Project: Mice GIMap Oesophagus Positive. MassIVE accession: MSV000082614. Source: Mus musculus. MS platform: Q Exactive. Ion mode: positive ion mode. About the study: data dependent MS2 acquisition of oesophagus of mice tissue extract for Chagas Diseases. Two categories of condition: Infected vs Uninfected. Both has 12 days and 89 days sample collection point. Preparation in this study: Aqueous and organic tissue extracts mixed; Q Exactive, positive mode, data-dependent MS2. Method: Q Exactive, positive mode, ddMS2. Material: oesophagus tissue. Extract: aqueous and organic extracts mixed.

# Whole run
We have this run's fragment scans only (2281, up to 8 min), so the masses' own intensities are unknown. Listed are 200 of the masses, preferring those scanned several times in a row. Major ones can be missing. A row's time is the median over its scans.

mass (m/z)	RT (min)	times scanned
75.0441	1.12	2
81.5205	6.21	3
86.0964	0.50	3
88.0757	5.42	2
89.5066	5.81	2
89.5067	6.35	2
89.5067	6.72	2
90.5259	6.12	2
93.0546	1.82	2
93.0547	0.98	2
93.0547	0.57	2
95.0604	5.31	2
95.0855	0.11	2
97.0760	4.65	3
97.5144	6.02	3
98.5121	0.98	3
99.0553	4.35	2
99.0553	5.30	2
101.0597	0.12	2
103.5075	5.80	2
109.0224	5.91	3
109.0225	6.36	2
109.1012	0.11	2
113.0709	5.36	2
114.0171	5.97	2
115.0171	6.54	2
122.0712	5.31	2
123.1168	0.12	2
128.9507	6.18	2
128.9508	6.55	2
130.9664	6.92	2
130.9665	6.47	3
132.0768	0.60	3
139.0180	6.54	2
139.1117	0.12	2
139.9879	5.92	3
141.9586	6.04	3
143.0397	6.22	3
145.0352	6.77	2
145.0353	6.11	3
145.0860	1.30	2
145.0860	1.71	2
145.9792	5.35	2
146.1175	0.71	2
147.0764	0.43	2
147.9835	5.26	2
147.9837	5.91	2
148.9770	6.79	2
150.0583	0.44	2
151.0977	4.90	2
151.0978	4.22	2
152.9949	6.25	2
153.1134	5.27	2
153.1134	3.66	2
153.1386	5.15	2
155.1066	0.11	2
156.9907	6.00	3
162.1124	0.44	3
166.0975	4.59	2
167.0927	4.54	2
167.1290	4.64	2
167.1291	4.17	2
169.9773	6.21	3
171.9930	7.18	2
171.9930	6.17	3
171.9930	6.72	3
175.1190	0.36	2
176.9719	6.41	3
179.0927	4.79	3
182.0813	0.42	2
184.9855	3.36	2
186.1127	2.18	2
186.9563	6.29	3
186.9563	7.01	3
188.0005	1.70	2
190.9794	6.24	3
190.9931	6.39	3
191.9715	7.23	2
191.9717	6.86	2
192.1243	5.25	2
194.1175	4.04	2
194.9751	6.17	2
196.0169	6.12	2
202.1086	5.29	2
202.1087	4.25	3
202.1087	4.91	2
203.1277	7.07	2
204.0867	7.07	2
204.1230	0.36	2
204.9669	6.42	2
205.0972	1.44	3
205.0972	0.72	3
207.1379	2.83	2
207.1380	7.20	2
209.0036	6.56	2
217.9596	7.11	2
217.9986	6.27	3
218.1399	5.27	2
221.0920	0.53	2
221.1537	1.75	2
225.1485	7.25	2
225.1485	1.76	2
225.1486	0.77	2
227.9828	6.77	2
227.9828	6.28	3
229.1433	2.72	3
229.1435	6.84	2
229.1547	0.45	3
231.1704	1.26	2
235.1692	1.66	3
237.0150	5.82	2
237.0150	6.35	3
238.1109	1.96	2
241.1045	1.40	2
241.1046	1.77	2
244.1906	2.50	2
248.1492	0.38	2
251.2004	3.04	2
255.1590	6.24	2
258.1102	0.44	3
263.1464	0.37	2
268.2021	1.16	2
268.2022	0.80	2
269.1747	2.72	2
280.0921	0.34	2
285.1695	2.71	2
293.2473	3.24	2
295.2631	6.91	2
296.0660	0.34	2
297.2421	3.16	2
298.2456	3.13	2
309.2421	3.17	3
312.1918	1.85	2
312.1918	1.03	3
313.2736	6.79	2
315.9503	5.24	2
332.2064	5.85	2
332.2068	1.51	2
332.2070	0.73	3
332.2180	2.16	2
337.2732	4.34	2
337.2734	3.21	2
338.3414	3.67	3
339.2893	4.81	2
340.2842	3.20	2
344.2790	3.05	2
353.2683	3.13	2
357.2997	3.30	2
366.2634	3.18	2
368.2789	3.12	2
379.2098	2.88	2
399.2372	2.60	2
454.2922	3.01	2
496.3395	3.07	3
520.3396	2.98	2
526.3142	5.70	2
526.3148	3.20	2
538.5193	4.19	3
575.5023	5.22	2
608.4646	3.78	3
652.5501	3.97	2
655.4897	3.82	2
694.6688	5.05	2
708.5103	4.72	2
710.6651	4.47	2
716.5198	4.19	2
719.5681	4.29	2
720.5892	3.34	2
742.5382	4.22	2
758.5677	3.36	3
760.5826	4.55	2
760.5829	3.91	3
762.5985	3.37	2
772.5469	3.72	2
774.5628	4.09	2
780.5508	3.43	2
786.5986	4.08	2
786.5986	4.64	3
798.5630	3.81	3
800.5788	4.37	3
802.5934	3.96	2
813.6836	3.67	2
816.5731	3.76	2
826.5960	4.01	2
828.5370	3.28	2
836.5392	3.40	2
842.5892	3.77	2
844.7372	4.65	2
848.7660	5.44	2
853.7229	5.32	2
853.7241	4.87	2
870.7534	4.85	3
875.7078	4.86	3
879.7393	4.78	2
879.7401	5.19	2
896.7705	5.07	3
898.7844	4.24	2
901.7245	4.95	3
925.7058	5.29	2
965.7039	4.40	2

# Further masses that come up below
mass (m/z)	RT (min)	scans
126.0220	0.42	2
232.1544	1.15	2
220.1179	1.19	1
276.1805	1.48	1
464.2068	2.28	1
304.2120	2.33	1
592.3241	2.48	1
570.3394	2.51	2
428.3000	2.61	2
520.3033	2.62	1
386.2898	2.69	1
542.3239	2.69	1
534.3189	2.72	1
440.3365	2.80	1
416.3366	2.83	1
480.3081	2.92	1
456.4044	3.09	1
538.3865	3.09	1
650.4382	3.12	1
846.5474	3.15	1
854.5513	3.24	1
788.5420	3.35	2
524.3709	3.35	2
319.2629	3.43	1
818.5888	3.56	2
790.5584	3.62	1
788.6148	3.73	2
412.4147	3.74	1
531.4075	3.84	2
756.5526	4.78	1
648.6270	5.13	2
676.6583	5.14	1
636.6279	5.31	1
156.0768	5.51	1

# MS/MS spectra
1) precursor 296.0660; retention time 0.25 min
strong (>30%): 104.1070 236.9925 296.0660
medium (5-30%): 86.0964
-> C8H20NO6P, seen as [M+K]+; assigned to Glycero-3-phosphocholine, C[N+](C)(C)CCOP(=O)([O-])OCC(O)CO. Confidence 0.95. Class: Glycerophospholipids.
Annotated peaks: 86.0964 C5H12N+ | 104.1070 C5H14NO+ choline | 236.9925 C5H11KO6P+ (*CCOP(=O)([O-])OCC(O)CO) | 296.0660 C8H20KNO6P+ precursor
Chance of each structure for C8H20NO6P [M+K]+: 95% Glycero-3-phosphocholine, C[N+](C)(C)CCOP(=O)([O-])OCC(O)CO | 5% not listed

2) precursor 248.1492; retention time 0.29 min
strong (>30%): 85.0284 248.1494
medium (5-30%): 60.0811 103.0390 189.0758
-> CAR 4:0;O, C11H21NO5, [M+H]+ (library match).
Annotated peaks: 60.0811 C3H10N+ | 85.0284 C4H5O2+ | 103.0390 C4H7O3+ | 189.0758 C8H13O5+ | 248.1494 C11H22NO5+ precursor

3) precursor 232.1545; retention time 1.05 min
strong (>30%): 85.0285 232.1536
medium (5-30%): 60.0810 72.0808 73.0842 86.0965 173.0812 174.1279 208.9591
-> CAR 4:0, C11H21NO4, [M+H]+; acylcarnitine by its class-specific fragments.
Annotated peaks: 60.0810 C3H10N+ | 72.0808 C4H10N+ | 85.0285 C4H5O2+ | 86.0965 C5H12N+ | 173.0812 C8H13O4+ | 232.1536 C11H22NO4+ precursor

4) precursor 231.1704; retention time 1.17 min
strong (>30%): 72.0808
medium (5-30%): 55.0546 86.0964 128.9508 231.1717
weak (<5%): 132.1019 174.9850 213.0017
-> [M+H]+ of ValylIsoleucine (C11H22N2O3); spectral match. C(NC(=O)C(N)C(C)C)(C(=O)O)C(C)CC No standard was run, so an isomer is possible. (Organic acids and derivatives > Carboxylic acids and derivatives).
Annotated peaks: 55.0546 C4H7+ | 72.0808 C4H10N+ | 86.0964 C5H12N+ | 132.1019 C6H14NO2+ | 231.1717 C11H23N2O3+ precursor

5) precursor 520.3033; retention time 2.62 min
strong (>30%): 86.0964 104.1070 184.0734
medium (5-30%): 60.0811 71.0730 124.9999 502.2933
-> A weak lead: LPC 17:3;O, C25H46NO8P, [M+H]+. Confidence 0.64.
Annotated peaks: 60.0811 C3H10N+ | 86.0964 C5H12N+ | 104.1070 C5H14NO+ | 124.9999 C2H6O4P+ | 184.0734 C5H15NO4P+ | 502.2933 C25H45NO7P+

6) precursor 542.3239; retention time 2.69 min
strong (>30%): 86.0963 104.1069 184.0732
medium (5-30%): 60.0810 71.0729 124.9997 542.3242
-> Fragments are those of a lysophosphatidylcholine. Mass fits LPC 20:5, C28H48NO7P, as [M+H]+.
Annotated peaks: 60.0810 C3H10N+ | 86.0963 C5H12N+ | 104.1069 C5H14NO+ | 124.9997 C2H6O4P+ | 184.0732 C5H15NO4P+ | 542.3242 C28H49NO7P+ precursor

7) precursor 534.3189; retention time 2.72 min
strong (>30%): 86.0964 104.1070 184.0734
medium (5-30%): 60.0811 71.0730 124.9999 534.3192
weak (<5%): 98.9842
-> Probably PC 18:2, C26H48NO8P, as [M+H]+. Confidence 0.71.
Annotated peaks: 60.0811 C3H10N+ | 86.0964 C5H12N+ | 98.9842 H4O4P+ | 104.1070 C5H14NO+ | 124.9999 C2H6O4P+ | 184.0734 C5H15NO4P+ | 534.3192 C26H49NO8P+ precursor

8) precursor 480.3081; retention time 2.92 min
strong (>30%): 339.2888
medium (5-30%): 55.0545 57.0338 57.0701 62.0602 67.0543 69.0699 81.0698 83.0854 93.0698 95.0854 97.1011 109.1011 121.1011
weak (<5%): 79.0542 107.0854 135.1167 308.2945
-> LPE 18:1, C23H46NO7P, [M+H]+; lysophosphatidylethanolamine by its class-specific fragments.
Annotated peaks: 55.0545 C4H7+ | 57.0338 C3H5O+ | 57.0701 C4H9+ | 62.0602 C2H8NO+ | 67.0543 C5H7+ | 69.0699 C5H9+ | 79.0542 C6H7+ | 81.0698 C6H9+ | 83.0854 C6H11+ | 93.0698 C7H9+ | 95.0854 C7H11+ | 97.1011 C7H13+ | 107.0854 C8H11+ | 109.1011 C8H13+ | 121.1011 C9H13+ | 135.1167 C10H15+ | 308.2945 C20H38NO+ | 339.2888 C21H39O3+

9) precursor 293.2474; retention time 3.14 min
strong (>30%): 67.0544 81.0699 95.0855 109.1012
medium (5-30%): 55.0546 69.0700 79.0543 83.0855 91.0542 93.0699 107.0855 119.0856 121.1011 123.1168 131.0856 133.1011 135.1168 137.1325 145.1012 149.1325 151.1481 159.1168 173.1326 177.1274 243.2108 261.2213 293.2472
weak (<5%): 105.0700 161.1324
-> A weak lead: FA 18:3 methyl ester, C19H32O2, [M+H]+. Confidence 0.59.
Annotated peaks: 55.0546 C4H7+ | 67.0544 C5H7+ | 69.0700 C5H9+ | 79.0543 C6H7+ | 81.0699 C6H9+ | 83.0855 C6H11+ | 91.0542 C7H7+ | 93.0699 C7H9+ | 95.0855 C7H11+ | 105.0700 C8H9+ | 107.0855 C8H11+ | 109.1012 C8H13+ | 119.0856 C9H11+ | 121.1011 C9H13+ | 123.1168 C9H15+ | 131.0856 C10H11+ | 133.1011 C10H13+ | 135.1168 C10H15+ | 137.1325 C10H17+ | 145.1012 C11H13+ | 149.1325 C11H17+ | 151.1481 C11H19+ | 159.1168 C12H15+ | 161.1324 C12H17+ | 177.1274 C12H17O+ | 243.2108 C18H27+ | 261.2213 C18H29O+ | 293.2472 C19H33O2+ precursor

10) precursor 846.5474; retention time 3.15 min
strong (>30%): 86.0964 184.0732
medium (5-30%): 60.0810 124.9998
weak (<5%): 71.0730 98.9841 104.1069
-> A weak lead: PC 36:4;O4, C44H80NO12P, [M+H]+. Confidence 0.51.
Annotated peaks: 60.0810 C3H10N+ | 86.0964 C5H12N+ | 98.9841 H4O4P+ | 104.1069 C5H14NO+ | 124.9998 C2H6O4P+ | 184.0732 C5H15NO4P+

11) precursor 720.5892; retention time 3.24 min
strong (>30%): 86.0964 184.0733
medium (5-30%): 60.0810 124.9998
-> ether phosphatidylcholine; PC O-32:0; C40H82NO7P; [M+H]+.
Annotated peaks: 60.0810 C3H10N+ | 86.0964 C5H12N+ | 124.9998 C2H6O4P+ | 184.0733 C5H15NO4P+

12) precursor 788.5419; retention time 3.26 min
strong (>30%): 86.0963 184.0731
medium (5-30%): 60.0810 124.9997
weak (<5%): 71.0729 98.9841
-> Probably PS 36:2, C42H78NO10P, as [M+H]+. Confidence 0.84.
Annotated peaks: 60.0810 C3H10N+ | 86.0963 C5H12N+ | 98.9841 H4O4P+ | 124.9997 C2H6O4P+ | 184.0731 C5H15NO4P+

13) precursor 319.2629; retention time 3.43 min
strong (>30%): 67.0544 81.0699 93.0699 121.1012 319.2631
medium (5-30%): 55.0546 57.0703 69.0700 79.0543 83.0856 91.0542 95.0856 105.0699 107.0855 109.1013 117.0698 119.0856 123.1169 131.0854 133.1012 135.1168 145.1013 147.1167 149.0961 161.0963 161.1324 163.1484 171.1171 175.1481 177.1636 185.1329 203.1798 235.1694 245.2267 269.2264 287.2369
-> A weak lead: FA 20:3;O methyl ester, C21H36O3, [M+H-H2O]+. Confidence 0.74.
Annotated peaks: 55.0546 C4H7+ | 57.0703 C4H9+ | 67.0544 C5H7+ | 69.0700 C5H9+ | 79.0543 C6H7+ | 81.0699 C6H9+ | 83.0856 C6H11+ | 91.0542 C7H7+ | 93.0699 C7H9+ | 95.0856 C7H11+ | 105.0699 C8H9+ | 107.0855 C8H11+ | 109.1013 C8H13+ | 117.0698 C9H9+ | 119.0856 C9H11+ | 121.1012 C9H13+ | 123.1169 C9H15+ | 131.0854 C10H11+ | 133.1012 C10H13+ | 135.1168 C10H15+ | 145.1013 C11H13+ | 147.1167 C11H15+ | 149.0961 C10H13O+ | 161.0963 C11H13O+ | 161.1324 C12H17+ | 163.1484 C12H19+ | 171.1171 C13H15+ | 175.1481 C13H19+ | 177.1636 C13H21+ | 203.1798 C15H23+ | 235.1694 C15H23O2+ | 245.2267 C18H29+ | 269.2264 C20H29+ | 287.2369 C20H31O+ | 319.2631 C21H35O2+ precursor

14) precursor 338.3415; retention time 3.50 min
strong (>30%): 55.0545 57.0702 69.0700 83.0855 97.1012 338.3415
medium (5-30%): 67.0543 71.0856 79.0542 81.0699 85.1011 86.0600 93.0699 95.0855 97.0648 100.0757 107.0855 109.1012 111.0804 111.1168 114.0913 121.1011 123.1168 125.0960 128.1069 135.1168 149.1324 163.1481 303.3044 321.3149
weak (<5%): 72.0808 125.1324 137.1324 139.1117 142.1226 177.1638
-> Lipid FA 22:1 amide (C22H43NO, [M+H]+), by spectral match. (fatty acid amide).
Annotated peaks: 55.0545 C4H7+ | 57.0702 C4H9+ | 67.0543 C5H7+ | 69.0700 C5H9+ | 71.0856 C5H11+ | 79.0542 C6H7+ | 81.0699 C6H9+ | 83.0855 C6H11+ | 85.1011 C6H13+ | 86.0600 C4H8NO+ | 93.0699 C7H9+ | 95.0855 C7H11+ | 97.0648 C6H9O+ | 97.1012 C7H13+ | 100.0757 C5H10NO+ | 107.0855 C8H11+ | 109.1012 C8H13+ | 111.0804 C7H11O+ | 111.1168 C8H15+ | 114.0913 C6H12NO+ | 121.1011 C9H13+ | 123.1168 C9H15+ | 125.0960 C8H13O+ | 125.1324 C9H17+ | 128.1069 C7H14NO+ | 135.1168 C10H15+ | 137.1324 C10H17+ | 139.1117 C9H15O+ | 142.1226 C8H16NO+ | 149.1324 C11H17+ | 163.1481 C12H19+ | 177.1638 C13H21+ | 303.3044 C22H39+ | 321.3149 C22H41O+ | 338.3415 C22H44NO+ precursor

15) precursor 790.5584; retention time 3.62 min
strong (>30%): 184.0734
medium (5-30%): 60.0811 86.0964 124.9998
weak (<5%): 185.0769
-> A weak lead: PC 34:2;O2, C42H80NO10P, [M+H]+. Confidence 0.64.
Annotated peaks: 60.0811 C3H10N+ | 86.0964 C5H12N+ | 124.9998 C2H6O4P+ | 184.0734 C5H15NO4P+

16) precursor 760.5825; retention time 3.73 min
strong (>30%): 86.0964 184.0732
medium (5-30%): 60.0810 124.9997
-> Level 3: PC 34:1 | C42H82NO8P | [M+H]+.
Annotated peaks: 60.0810 C3H10N+ | 86.0964 C5H12N+ | 124.9997 C2H6O4P+ | 184.0732 C5H15NO4P+

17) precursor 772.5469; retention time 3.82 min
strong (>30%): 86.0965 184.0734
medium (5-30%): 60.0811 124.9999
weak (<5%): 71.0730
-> Probably PC 34:3;O, C42H78NO9P, as [M+H]+. Confidence 0.87.
Annotated peaks: 60.0811 C3H10N+ | 86.0965 C5H12N+ | 124.9999 C2H6O4P+ | 184.0734 C5H15NO4P+

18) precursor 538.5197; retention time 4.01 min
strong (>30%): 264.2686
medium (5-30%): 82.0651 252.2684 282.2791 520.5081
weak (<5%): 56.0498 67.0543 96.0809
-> ceramide; Cer 18:1;O2/16:0; C34H67NO3; [M+H]+.
Annotated peaks: 56.0498 C3H6N+ | 67.0543 C5H7+ | 82.0651 C5H8N+ | 96.0809 C6H10N+ | 252.2684 C17H34N+ | 264.2686 C18H34N+ | 282.2791 C18H36NO+ | 520.5081 C34H66NO2+

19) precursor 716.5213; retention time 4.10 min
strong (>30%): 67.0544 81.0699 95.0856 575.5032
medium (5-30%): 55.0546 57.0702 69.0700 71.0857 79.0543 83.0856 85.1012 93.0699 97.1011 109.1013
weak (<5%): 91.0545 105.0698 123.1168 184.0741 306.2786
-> PE 34:2, C39H74NO8P, [M+H]+; phosphatidylethanolamine by its class-specific fragments.
Annotated peaks: 55.0546 C4H7+ | 57.0702 C4H9+ | 67.0544 C5H7+ | 69.0700 C5H9+ | 71.0857 C5H11+ | 79.0543 C6H7+ | 81.0699 C6H9+ | 83.0856 C6H11+ | 85.1012 C6H13+ | 91.0545 C7H7+ | 93.0699 C7H9+ | 95.0856 C7H11+ | 97.1011 C7H13+ | 105.0698 C8H9+ | 109.1013 C8H13+ | 123.1168 C9H15+ | 306.2786 C20H36NO+ | 575.5032 C37H67O4+

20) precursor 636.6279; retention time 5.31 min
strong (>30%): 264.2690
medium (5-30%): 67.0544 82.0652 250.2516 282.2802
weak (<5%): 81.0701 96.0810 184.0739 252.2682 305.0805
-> ceramide; Cer 18:1;O2/23:0; C41H81NO3; [M+H]+. Double-bond positions are not determined.
Annotated peaks: 67.0544 C5H7+ | 81.0701 C6H9+ | 82.0652 C5H8N+ | 96.0810 C6H10N+ | 252.2682 C17H34N+ | 264.2690 C18H34N+ | 282.2802 C18H36NO+

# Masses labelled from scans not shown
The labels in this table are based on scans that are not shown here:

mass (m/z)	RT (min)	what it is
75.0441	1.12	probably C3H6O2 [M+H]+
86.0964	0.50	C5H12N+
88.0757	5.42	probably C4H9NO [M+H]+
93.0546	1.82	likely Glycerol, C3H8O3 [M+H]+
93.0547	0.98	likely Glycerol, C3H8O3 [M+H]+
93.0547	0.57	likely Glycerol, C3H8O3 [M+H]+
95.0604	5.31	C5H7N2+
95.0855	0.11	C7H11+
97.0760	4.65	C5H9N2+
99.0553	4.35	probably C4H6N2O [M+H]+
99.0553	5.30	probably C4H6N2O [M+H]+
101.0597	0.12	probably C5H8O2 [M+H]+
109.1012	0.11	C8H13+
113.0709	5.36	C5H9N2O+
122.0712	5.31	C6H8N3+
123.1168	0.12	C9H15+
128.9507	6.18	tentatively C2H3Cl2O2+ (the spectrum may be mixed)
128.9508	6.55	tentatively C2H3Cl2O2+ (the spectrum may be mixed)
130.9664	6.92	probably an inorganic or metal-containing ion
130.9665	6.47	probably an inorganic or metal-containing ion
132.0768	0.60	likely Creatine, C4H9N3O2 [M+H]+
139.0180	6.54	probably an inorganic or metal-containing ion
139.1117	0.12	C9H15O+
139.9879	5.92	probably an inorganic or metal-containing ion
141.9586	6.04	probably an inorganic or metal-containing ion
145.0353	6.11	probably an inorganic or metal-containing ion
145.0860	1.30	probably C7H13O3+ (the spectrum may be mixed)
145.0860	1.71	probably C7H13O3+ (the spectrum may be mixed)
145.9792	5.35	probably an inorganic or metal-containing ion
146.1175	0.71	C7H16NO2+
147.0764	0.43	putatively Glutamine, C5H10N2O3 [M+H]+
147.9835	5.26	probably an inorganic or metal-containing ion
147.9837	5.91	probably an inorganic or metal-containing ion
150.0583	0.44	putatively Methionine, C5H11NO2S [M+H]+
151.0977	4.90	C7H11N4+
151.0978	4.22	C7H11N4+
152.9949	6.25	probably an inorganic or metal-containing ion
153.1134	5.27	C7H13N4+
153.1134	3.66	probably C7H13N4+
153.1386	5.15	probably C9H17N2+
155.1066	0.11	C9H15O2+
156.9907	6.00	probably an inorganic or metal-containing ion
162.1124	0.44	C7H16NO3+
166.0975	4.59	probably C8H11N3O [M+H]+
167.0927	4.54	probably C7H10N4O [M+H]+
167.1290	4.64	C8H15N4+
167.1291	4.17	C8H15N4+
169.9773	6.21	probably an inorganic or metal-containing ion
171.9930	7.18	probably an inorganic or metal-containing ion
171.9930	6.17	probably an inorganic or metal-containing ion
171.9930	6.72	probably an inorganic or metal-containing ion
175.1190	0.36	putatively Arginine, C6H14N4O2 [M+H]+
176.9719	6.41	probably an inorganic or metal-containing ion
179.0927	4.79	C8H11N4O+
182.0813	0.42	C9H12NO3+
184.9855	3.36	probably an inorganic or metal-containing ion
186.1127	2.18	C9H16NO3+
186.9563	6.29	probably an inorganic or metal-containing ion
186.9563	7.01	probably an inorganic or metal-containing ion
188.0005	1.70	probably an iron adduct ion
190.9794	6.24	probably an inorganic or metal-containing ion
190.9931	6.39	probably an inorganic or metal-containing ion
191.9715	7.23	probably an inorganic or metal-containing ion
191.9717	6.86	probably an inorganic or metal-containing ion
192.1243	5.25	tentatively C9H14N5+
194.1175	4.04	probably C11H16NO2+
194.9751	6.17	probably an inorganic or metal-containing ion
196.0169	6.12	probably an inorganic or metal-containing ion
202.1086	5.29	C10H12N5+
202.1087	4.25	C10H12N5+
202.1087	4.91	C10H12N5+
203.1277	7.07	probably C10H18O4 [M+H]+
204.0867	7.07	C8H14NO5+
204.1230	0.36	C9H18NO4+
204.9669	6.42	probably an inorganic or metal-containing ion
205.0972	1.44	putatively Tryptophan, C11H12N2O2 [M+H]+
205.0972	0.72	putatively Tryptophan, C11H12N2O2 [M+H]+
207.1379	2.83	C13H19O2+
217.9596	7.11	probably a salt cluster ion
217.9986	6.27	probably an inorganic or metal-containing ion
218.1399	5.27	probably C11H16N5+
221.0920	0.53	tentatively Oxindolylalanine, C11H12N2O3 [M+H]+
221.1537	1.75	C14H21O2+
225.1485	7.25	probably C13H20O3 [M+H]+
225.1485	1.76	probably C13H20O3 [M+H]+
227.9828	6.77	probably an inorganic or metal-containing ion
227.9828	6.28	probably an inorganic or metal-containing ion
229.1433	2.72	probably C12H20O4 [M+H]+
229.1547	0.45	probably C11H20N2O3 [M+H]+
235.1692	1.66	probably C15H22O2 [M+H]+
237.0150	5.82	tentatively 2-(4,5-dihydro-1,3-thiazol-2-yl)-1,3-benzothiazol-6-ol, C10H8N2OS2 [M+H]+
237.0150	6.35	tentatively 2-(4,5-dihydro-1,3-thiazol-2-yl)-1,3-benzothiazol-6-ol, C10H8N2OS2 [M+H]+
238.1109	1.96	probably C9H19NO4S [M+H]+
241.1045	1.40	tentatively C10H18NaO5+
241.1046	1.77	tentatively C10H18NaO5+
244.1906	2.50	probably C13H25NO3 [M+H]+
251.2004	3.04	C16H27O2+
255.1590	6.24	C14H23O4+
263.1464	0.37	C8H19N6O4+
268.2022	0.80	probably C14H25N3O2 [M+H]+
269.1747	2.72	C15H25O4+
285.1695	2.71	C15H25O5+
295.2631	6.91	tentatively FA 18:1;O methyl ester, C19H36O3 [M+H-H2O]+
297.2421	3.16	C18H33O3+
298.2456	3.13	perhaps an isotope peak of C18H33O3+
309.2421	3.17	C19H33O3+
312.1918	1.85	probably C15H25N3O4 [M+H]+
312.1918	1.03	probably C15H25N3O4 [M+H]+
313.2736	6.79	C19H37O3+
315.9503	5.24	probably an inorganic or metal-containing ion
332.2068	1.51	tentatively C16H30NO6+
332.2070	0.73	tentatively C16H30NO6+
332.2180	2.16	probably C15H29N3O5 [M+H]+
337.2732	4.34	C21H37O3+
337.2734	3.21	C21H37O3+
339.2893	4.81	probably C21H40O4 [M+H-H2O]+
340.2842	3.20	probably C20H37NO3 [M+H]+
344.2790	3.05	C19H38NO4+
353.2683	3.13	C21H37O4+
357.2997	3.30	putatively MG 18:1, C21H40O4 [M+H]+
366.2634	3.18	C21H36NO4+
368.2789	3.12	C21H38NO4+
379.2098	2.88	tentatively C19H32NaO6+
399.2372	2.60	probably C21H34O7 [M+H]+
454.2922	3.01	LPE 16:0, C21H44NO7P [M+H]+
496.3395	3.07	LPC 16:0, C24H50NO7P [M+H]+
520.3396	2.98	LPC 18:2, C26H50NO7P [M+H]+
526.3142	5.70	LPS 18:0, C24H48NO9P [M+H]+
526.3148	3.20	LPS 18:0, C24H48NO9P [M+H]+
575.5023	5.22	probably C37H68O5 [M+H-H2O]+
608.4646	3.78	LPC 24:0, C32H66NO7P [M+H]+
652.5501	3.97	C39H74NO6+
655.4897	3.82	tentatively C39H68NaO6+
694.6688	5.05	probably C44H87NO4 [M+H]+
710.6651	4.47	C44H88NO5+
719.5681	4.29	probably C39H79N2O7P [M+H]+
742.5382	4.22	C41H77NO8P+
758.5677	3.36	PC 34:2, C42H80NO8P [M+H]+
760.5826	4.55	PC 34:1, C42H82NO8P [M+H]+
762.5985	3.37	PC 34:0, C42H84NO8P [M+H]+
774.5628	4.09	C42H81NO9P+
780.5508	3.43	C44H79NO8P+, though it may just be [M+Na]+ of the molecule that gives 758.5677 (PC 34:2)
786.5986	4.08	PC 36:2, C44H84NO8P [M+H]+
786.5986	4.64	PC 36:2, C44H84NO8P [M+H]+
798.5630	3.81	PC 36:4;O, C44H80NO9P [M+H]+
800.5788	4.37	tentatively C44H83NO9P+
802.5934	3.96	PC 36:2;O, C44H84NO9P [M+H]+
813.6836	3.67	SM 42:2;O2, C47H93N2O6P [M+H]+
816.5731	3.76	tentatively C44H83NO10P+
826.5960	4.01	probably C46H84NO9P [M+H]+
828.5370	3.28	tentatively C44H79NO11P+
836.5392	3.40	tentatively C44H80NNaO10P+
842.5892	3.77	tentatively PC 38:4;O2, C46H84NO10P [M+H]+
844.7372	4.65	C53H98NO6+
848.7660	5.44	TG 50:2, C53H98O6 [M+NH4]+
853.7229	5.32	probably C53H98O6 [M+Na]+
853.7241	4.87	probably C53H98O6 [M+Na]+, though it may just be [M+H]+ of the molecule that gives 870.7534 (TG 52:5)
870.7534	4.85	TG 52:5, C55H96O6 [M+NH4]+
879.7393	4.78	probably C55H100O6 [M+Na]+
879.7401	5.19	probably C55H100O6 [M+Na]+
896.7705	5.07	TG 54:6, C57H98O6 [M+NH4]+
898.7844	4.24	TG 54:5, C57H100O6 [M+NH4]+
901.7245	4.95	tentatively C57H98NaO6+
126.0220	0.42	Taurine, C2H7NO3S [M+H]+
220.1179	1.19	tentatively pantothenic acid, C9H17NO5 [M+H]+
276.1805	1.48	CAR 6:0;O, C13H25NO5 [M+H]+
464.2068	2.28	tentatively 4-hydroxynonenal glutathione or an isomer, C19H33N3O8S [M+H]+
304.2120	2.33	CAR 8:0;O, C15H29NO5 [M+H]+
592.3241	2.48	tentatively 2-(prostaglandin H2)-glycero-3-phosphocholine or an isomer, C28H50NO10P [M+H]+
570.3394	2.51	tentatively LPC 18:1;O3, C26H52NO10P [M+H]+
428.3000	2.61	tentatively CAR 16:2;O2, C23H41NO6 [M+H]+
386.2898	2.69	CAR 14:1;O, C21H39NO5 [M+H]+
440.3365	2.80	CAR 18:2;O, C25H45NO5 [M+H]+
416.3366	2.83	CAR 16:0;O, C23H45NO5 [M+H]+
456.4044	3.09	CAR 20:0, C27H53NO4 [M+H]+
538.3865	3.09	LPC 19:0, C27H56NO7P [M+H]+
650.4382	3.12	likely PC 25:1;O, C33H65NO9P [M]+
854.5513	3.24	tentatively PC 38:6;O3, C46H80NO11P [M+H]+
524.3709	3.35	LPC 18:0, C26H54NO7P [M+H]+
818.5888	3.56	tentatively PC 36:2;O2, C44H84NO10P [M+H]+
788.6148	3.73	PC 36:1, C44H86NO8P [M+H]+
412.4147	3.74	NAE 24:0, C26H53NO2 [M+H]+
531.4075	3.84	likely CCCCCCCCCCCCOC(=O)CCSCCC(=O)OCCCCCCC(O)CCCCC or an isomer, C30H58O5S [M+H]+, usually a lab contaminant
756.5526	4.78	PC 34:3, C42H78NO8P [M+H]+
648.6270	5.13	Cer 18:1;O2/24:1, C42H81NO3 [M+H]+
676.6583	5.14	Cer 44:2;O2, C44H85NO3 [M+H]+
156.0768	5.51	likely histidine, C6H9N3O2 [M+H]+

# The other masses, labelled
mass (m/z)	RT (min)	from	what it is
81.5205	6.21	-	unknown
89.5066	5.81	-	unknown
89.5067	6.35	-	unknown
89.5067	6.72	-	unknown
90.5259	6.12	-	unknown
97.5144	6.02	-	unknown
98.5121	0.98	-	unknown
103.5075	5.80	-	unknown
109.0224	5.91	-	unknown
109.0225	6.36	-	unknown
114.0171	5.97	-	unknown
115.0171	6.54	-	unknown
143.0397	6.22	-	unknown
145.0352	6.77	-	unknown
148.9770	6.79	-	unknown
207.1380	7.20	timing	probably [M+H-H2O]+ of the molecule that gives 225.1485 (C13H20O3)
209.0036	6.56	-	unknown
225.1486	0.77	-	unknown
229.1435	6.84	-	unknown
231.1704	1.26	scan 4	putatively ValylIsoleucine or an isomer, C11H22N2O3 [M+H]+
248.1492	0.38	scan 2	putatively CAR 4:0;O, C11H21NO5 [M+H]+
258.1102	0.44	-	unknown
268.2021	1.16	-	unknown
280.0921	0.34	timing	probably [M+Na]+ of the molecule that gives 296.0660 (Glycero-3-phosphocholine)
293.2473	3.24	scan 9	tentatively FA 18:3 methyl ester, C19H32O2 [M+H]+
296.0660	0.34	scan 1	Glycero-3-phosphocholine, C8H20NO6P [M+K]+
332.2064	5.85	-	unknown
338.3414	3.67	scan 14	putatively FA 22:1 amide, C22H43NO [M+H]+, usually a lab contaminant
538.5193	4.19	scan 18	Cer 18:1;O2/16:0, C34H67NO3 [M+H]+
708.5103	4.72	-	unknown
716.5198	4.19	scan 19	PE 34:2, C39H74NO8P [M+H]+
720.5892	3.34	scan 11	PC O-32:0, C40H82NO7P [M+H]+
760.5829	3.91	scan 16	PC 34:1, C42H82NO8P [M+H]+
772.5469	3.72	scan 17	likely PC 34:3;O, C42H78NO9P [M+H]+
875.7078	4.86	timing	probably [M+Na]+ of the molecule that gives 870.7534 (TG 52:5)
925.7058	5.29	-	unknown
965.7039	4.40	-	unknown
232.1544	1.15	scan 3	CAR 4:0, C11H21NO4 [M+H]+
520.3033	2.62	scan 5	tentatively LPC 17:3;O, C25H46NO8P [M+H]+
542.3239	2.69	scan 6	LPC 20:5, C28H48NO7P [M+H]+
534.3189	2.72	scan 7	likely PC 18:2, C26H48NO8P [M+H]+
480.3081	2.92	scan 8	LPE 18:1, C23H46NO7P [M+H]+
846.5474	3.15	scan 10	tentatively PC 36:4;O4, C44H80NO12P [M+H]+
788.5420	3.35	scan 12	likely PS 36:2, C42H78NO10P [M+H]+
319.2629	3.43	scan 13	tentatively FA 20:3;O methyl ester, C21H36O3 [M+H-H2O]+
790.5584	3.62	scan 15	tentatively PC 34:2;O2, C42H80NO10P [M+H]+
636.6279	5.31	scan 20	Cer 18:1;O2/23:0, C41H81NO3 [M+H]+

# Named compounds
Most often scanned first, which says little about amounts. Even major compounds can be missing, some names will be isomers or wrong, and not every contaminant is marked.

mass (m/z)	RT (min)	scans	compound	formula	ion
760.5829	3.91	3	PC 34:1	C42H82NO8P	[M+H]+
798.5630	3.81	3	PC 36:4;O	C44H80NO9P	[M+H]+
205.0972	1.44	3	putatively Tryptophan	C11H12N2O2	[M+H]+
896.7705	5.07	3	TG 54:6	C57H98O6	[M+NH4]+
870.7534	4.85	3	TG 52:5	C55H96O6	[M+NH4]+
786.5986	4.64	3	PC 36:2	C44H84NO8P	[M+H]+
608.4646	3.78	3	LPC 24:0	C32H66NO7P	[M+H]+
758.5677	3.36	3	PC 34:2	C42H80NO8P	[M+H]+
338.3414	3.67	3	putatively FA 22:1 amide, usually a lab contaminant	C22H43NO	[M+H]+
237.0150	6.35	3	tentatively 2-(4,5-dihydro-1,3-thiazol-2-yl)-1,3-benzothiazol-6-ol	C10H8N2OS2	[M+H]+
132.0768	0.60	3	likely Creatine	C4H9N3O2	[M+H]+
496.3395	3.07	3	LPC 16:0	C24H50NO7P	[M+H]+
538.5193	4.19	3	Cer 18:1;O2/16:0	C34H67NO3	[M+H]+
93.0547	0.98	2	likely Glycerol	C3H8O3	[M+H]+
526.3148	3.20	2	LPS 18:0	C24H48NO9P	[M+H]+
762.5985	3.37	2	PC 34:0	C42H84NO8P	[M+H]+
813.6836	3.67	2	SM 42:2;O2	C47H93N2O6P	[M+H]+
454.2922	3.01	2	LPE 16:0	C21H44NO7P	[M+H]+
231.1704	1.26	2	putatively ValylIsoleucine or an isomer	C11H22N2O3	[M+H]+
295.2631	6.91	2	tentatively FA 18:1;O methyl ester	C19H36O3	[M+H-H2O]+
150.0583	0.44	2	putatively Methionine	C5H11NO2S	[M+H]+
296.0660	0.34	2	Glycero-3-phosphocholine	C8H20NO6P	[M+K]+
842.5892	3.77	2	tentatively PC 38:4;O2	C46H84NO10P	[M+H]+
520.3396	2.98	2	LPC 18:2	C26H50NO7P	[M+H]+
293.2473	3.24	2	tentatively FA 18:3 methyl ester	C19H32O2	[M+H]+
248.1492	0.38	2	putatively CAR 4:0;O	C11H21NO5	[M+H]+
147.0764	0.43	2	putatively Glutamine	C5H10N2O3	[M+H]+
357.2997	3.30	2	putatively MG 18:1	C21H40O4	[M+H]+
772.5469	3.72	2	likely PC 34:3;O	C42H78NO9P	[M+H]+
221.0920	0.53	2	tentatively Oxindolylalanine	C11H12N2O3	[M+H]+
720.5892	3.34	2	PC O-32:0	C40H82NO7P	[M+H]+
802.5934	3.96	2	PC 36:2;O	C44H84NO9P	[M+H]+
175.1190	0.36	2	putatively Arginine	C6H14N4O2	[M+H]+
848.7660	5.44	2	TG 50:2	C53H98O6	[M+NH4]+
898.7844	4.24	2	TG 54:5	C57H100O6	[M+NH4]+
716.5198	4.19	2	PE 34:2	C39H74NO8P	[M+H]+
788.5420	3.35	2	likely PS 36:2	C42H78NO10P	[M+H]+
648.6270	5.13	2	Cer 18:1;O2/24:1	C42H81NO3	[M+H]+
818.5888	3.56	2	tentatively PC 36:2;O2	C44H84NO10P	[M+H]+
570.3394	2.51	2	tentatively LPC 18:1;O3	C26H52NO10P	[M+H]+
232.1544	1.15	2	CAR 4:0	C11H21NO4	[M+H]+
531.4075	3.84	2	likely CCCCCCCCCCCCOC(=O)CCSCCC(=O)OCCCCCCC(O)CCCCC or an isomer, usually a lab contaminant	C30H58O5S	[M+H]+
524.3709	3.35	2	LPC 18:0	C26H54NO7P	[M+H]+
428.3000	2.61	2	tentatively CAR 16:2;O2	C23H41NO6	[M+H]+
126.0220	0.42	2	Taurine	C2H7NO3S	[M+H]+
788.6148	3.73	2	PC 36:1	C44H86NO8P	[M+H]+
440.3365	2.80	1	CAR 18:2;O	C25H45NO5	[M+H]+
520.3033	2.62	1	tentatively LPC 17:3;O	C25H46NO8P	[M+H]+
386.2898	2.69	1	CAR 14:1;O	C21H39NO5	[M+H]+
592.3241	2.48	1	tentatively 2-(prostaglandin H2)-glycero-3-phosphocholine or an isomer	C28H50NO10P	[M+H]+
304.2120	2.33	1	CAR 8:0;O	C15H29NO5	[M+H]+
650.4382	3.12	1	likely PC 25:1;O	C33H65NO9P	[M]+
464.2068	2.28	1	tentatively 4-hydroxynonenal glutathione or an isomer	C19H33N3O8S	[M+H]+
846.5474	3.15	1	tentatively PC 36:4;O4	C44H80NO12P	[M+H]+
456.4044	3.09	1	CAR 20:0	C27H53NO4	[M+H]+
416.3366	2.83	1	CAR 16:0;O	C23H45NO5	[M+H]+
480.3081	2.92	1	LPE 18:1	C23H46NO7P	[M+H]+
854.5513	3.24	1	tentatively PC 38:6;O3	C46H80NO11P	[M+H]+
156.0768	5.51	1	likely histidine	C6H9N3O2	[M+H]+
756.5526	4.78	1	PC 34:3	C42H78NO8P	[M+H]+
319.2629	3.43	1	tentatively FA 20:3;O methyl ester	C21H36O3	[M+H-H2O]+
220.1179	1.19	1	tentatively pantothenic acid	C9H17NO5	[M+H]+
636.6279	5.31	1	Cer 18:1;O2/23:0	C41H81NO3	[M+H]+
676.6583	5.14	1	Cer 44:2;O2	C44H85NO3	[M+H]+
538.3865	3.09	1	LPC 19:0	C27H56NO7P	[M+H]+
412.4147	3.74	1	NAE 24:0	C26H53NO2	[M+H]+
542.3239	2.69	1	LPC 20:5	C28H48NO7P	[M+H]+
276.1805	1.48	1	CAR 6:0;O	C13H25NO5	[M+H]+
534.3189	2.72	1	likely PC 18:2	C26H48NO8P	[M+H]+
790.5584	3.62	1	tentatively PC 34:2;O2	C42H80NO10P	[M+H]+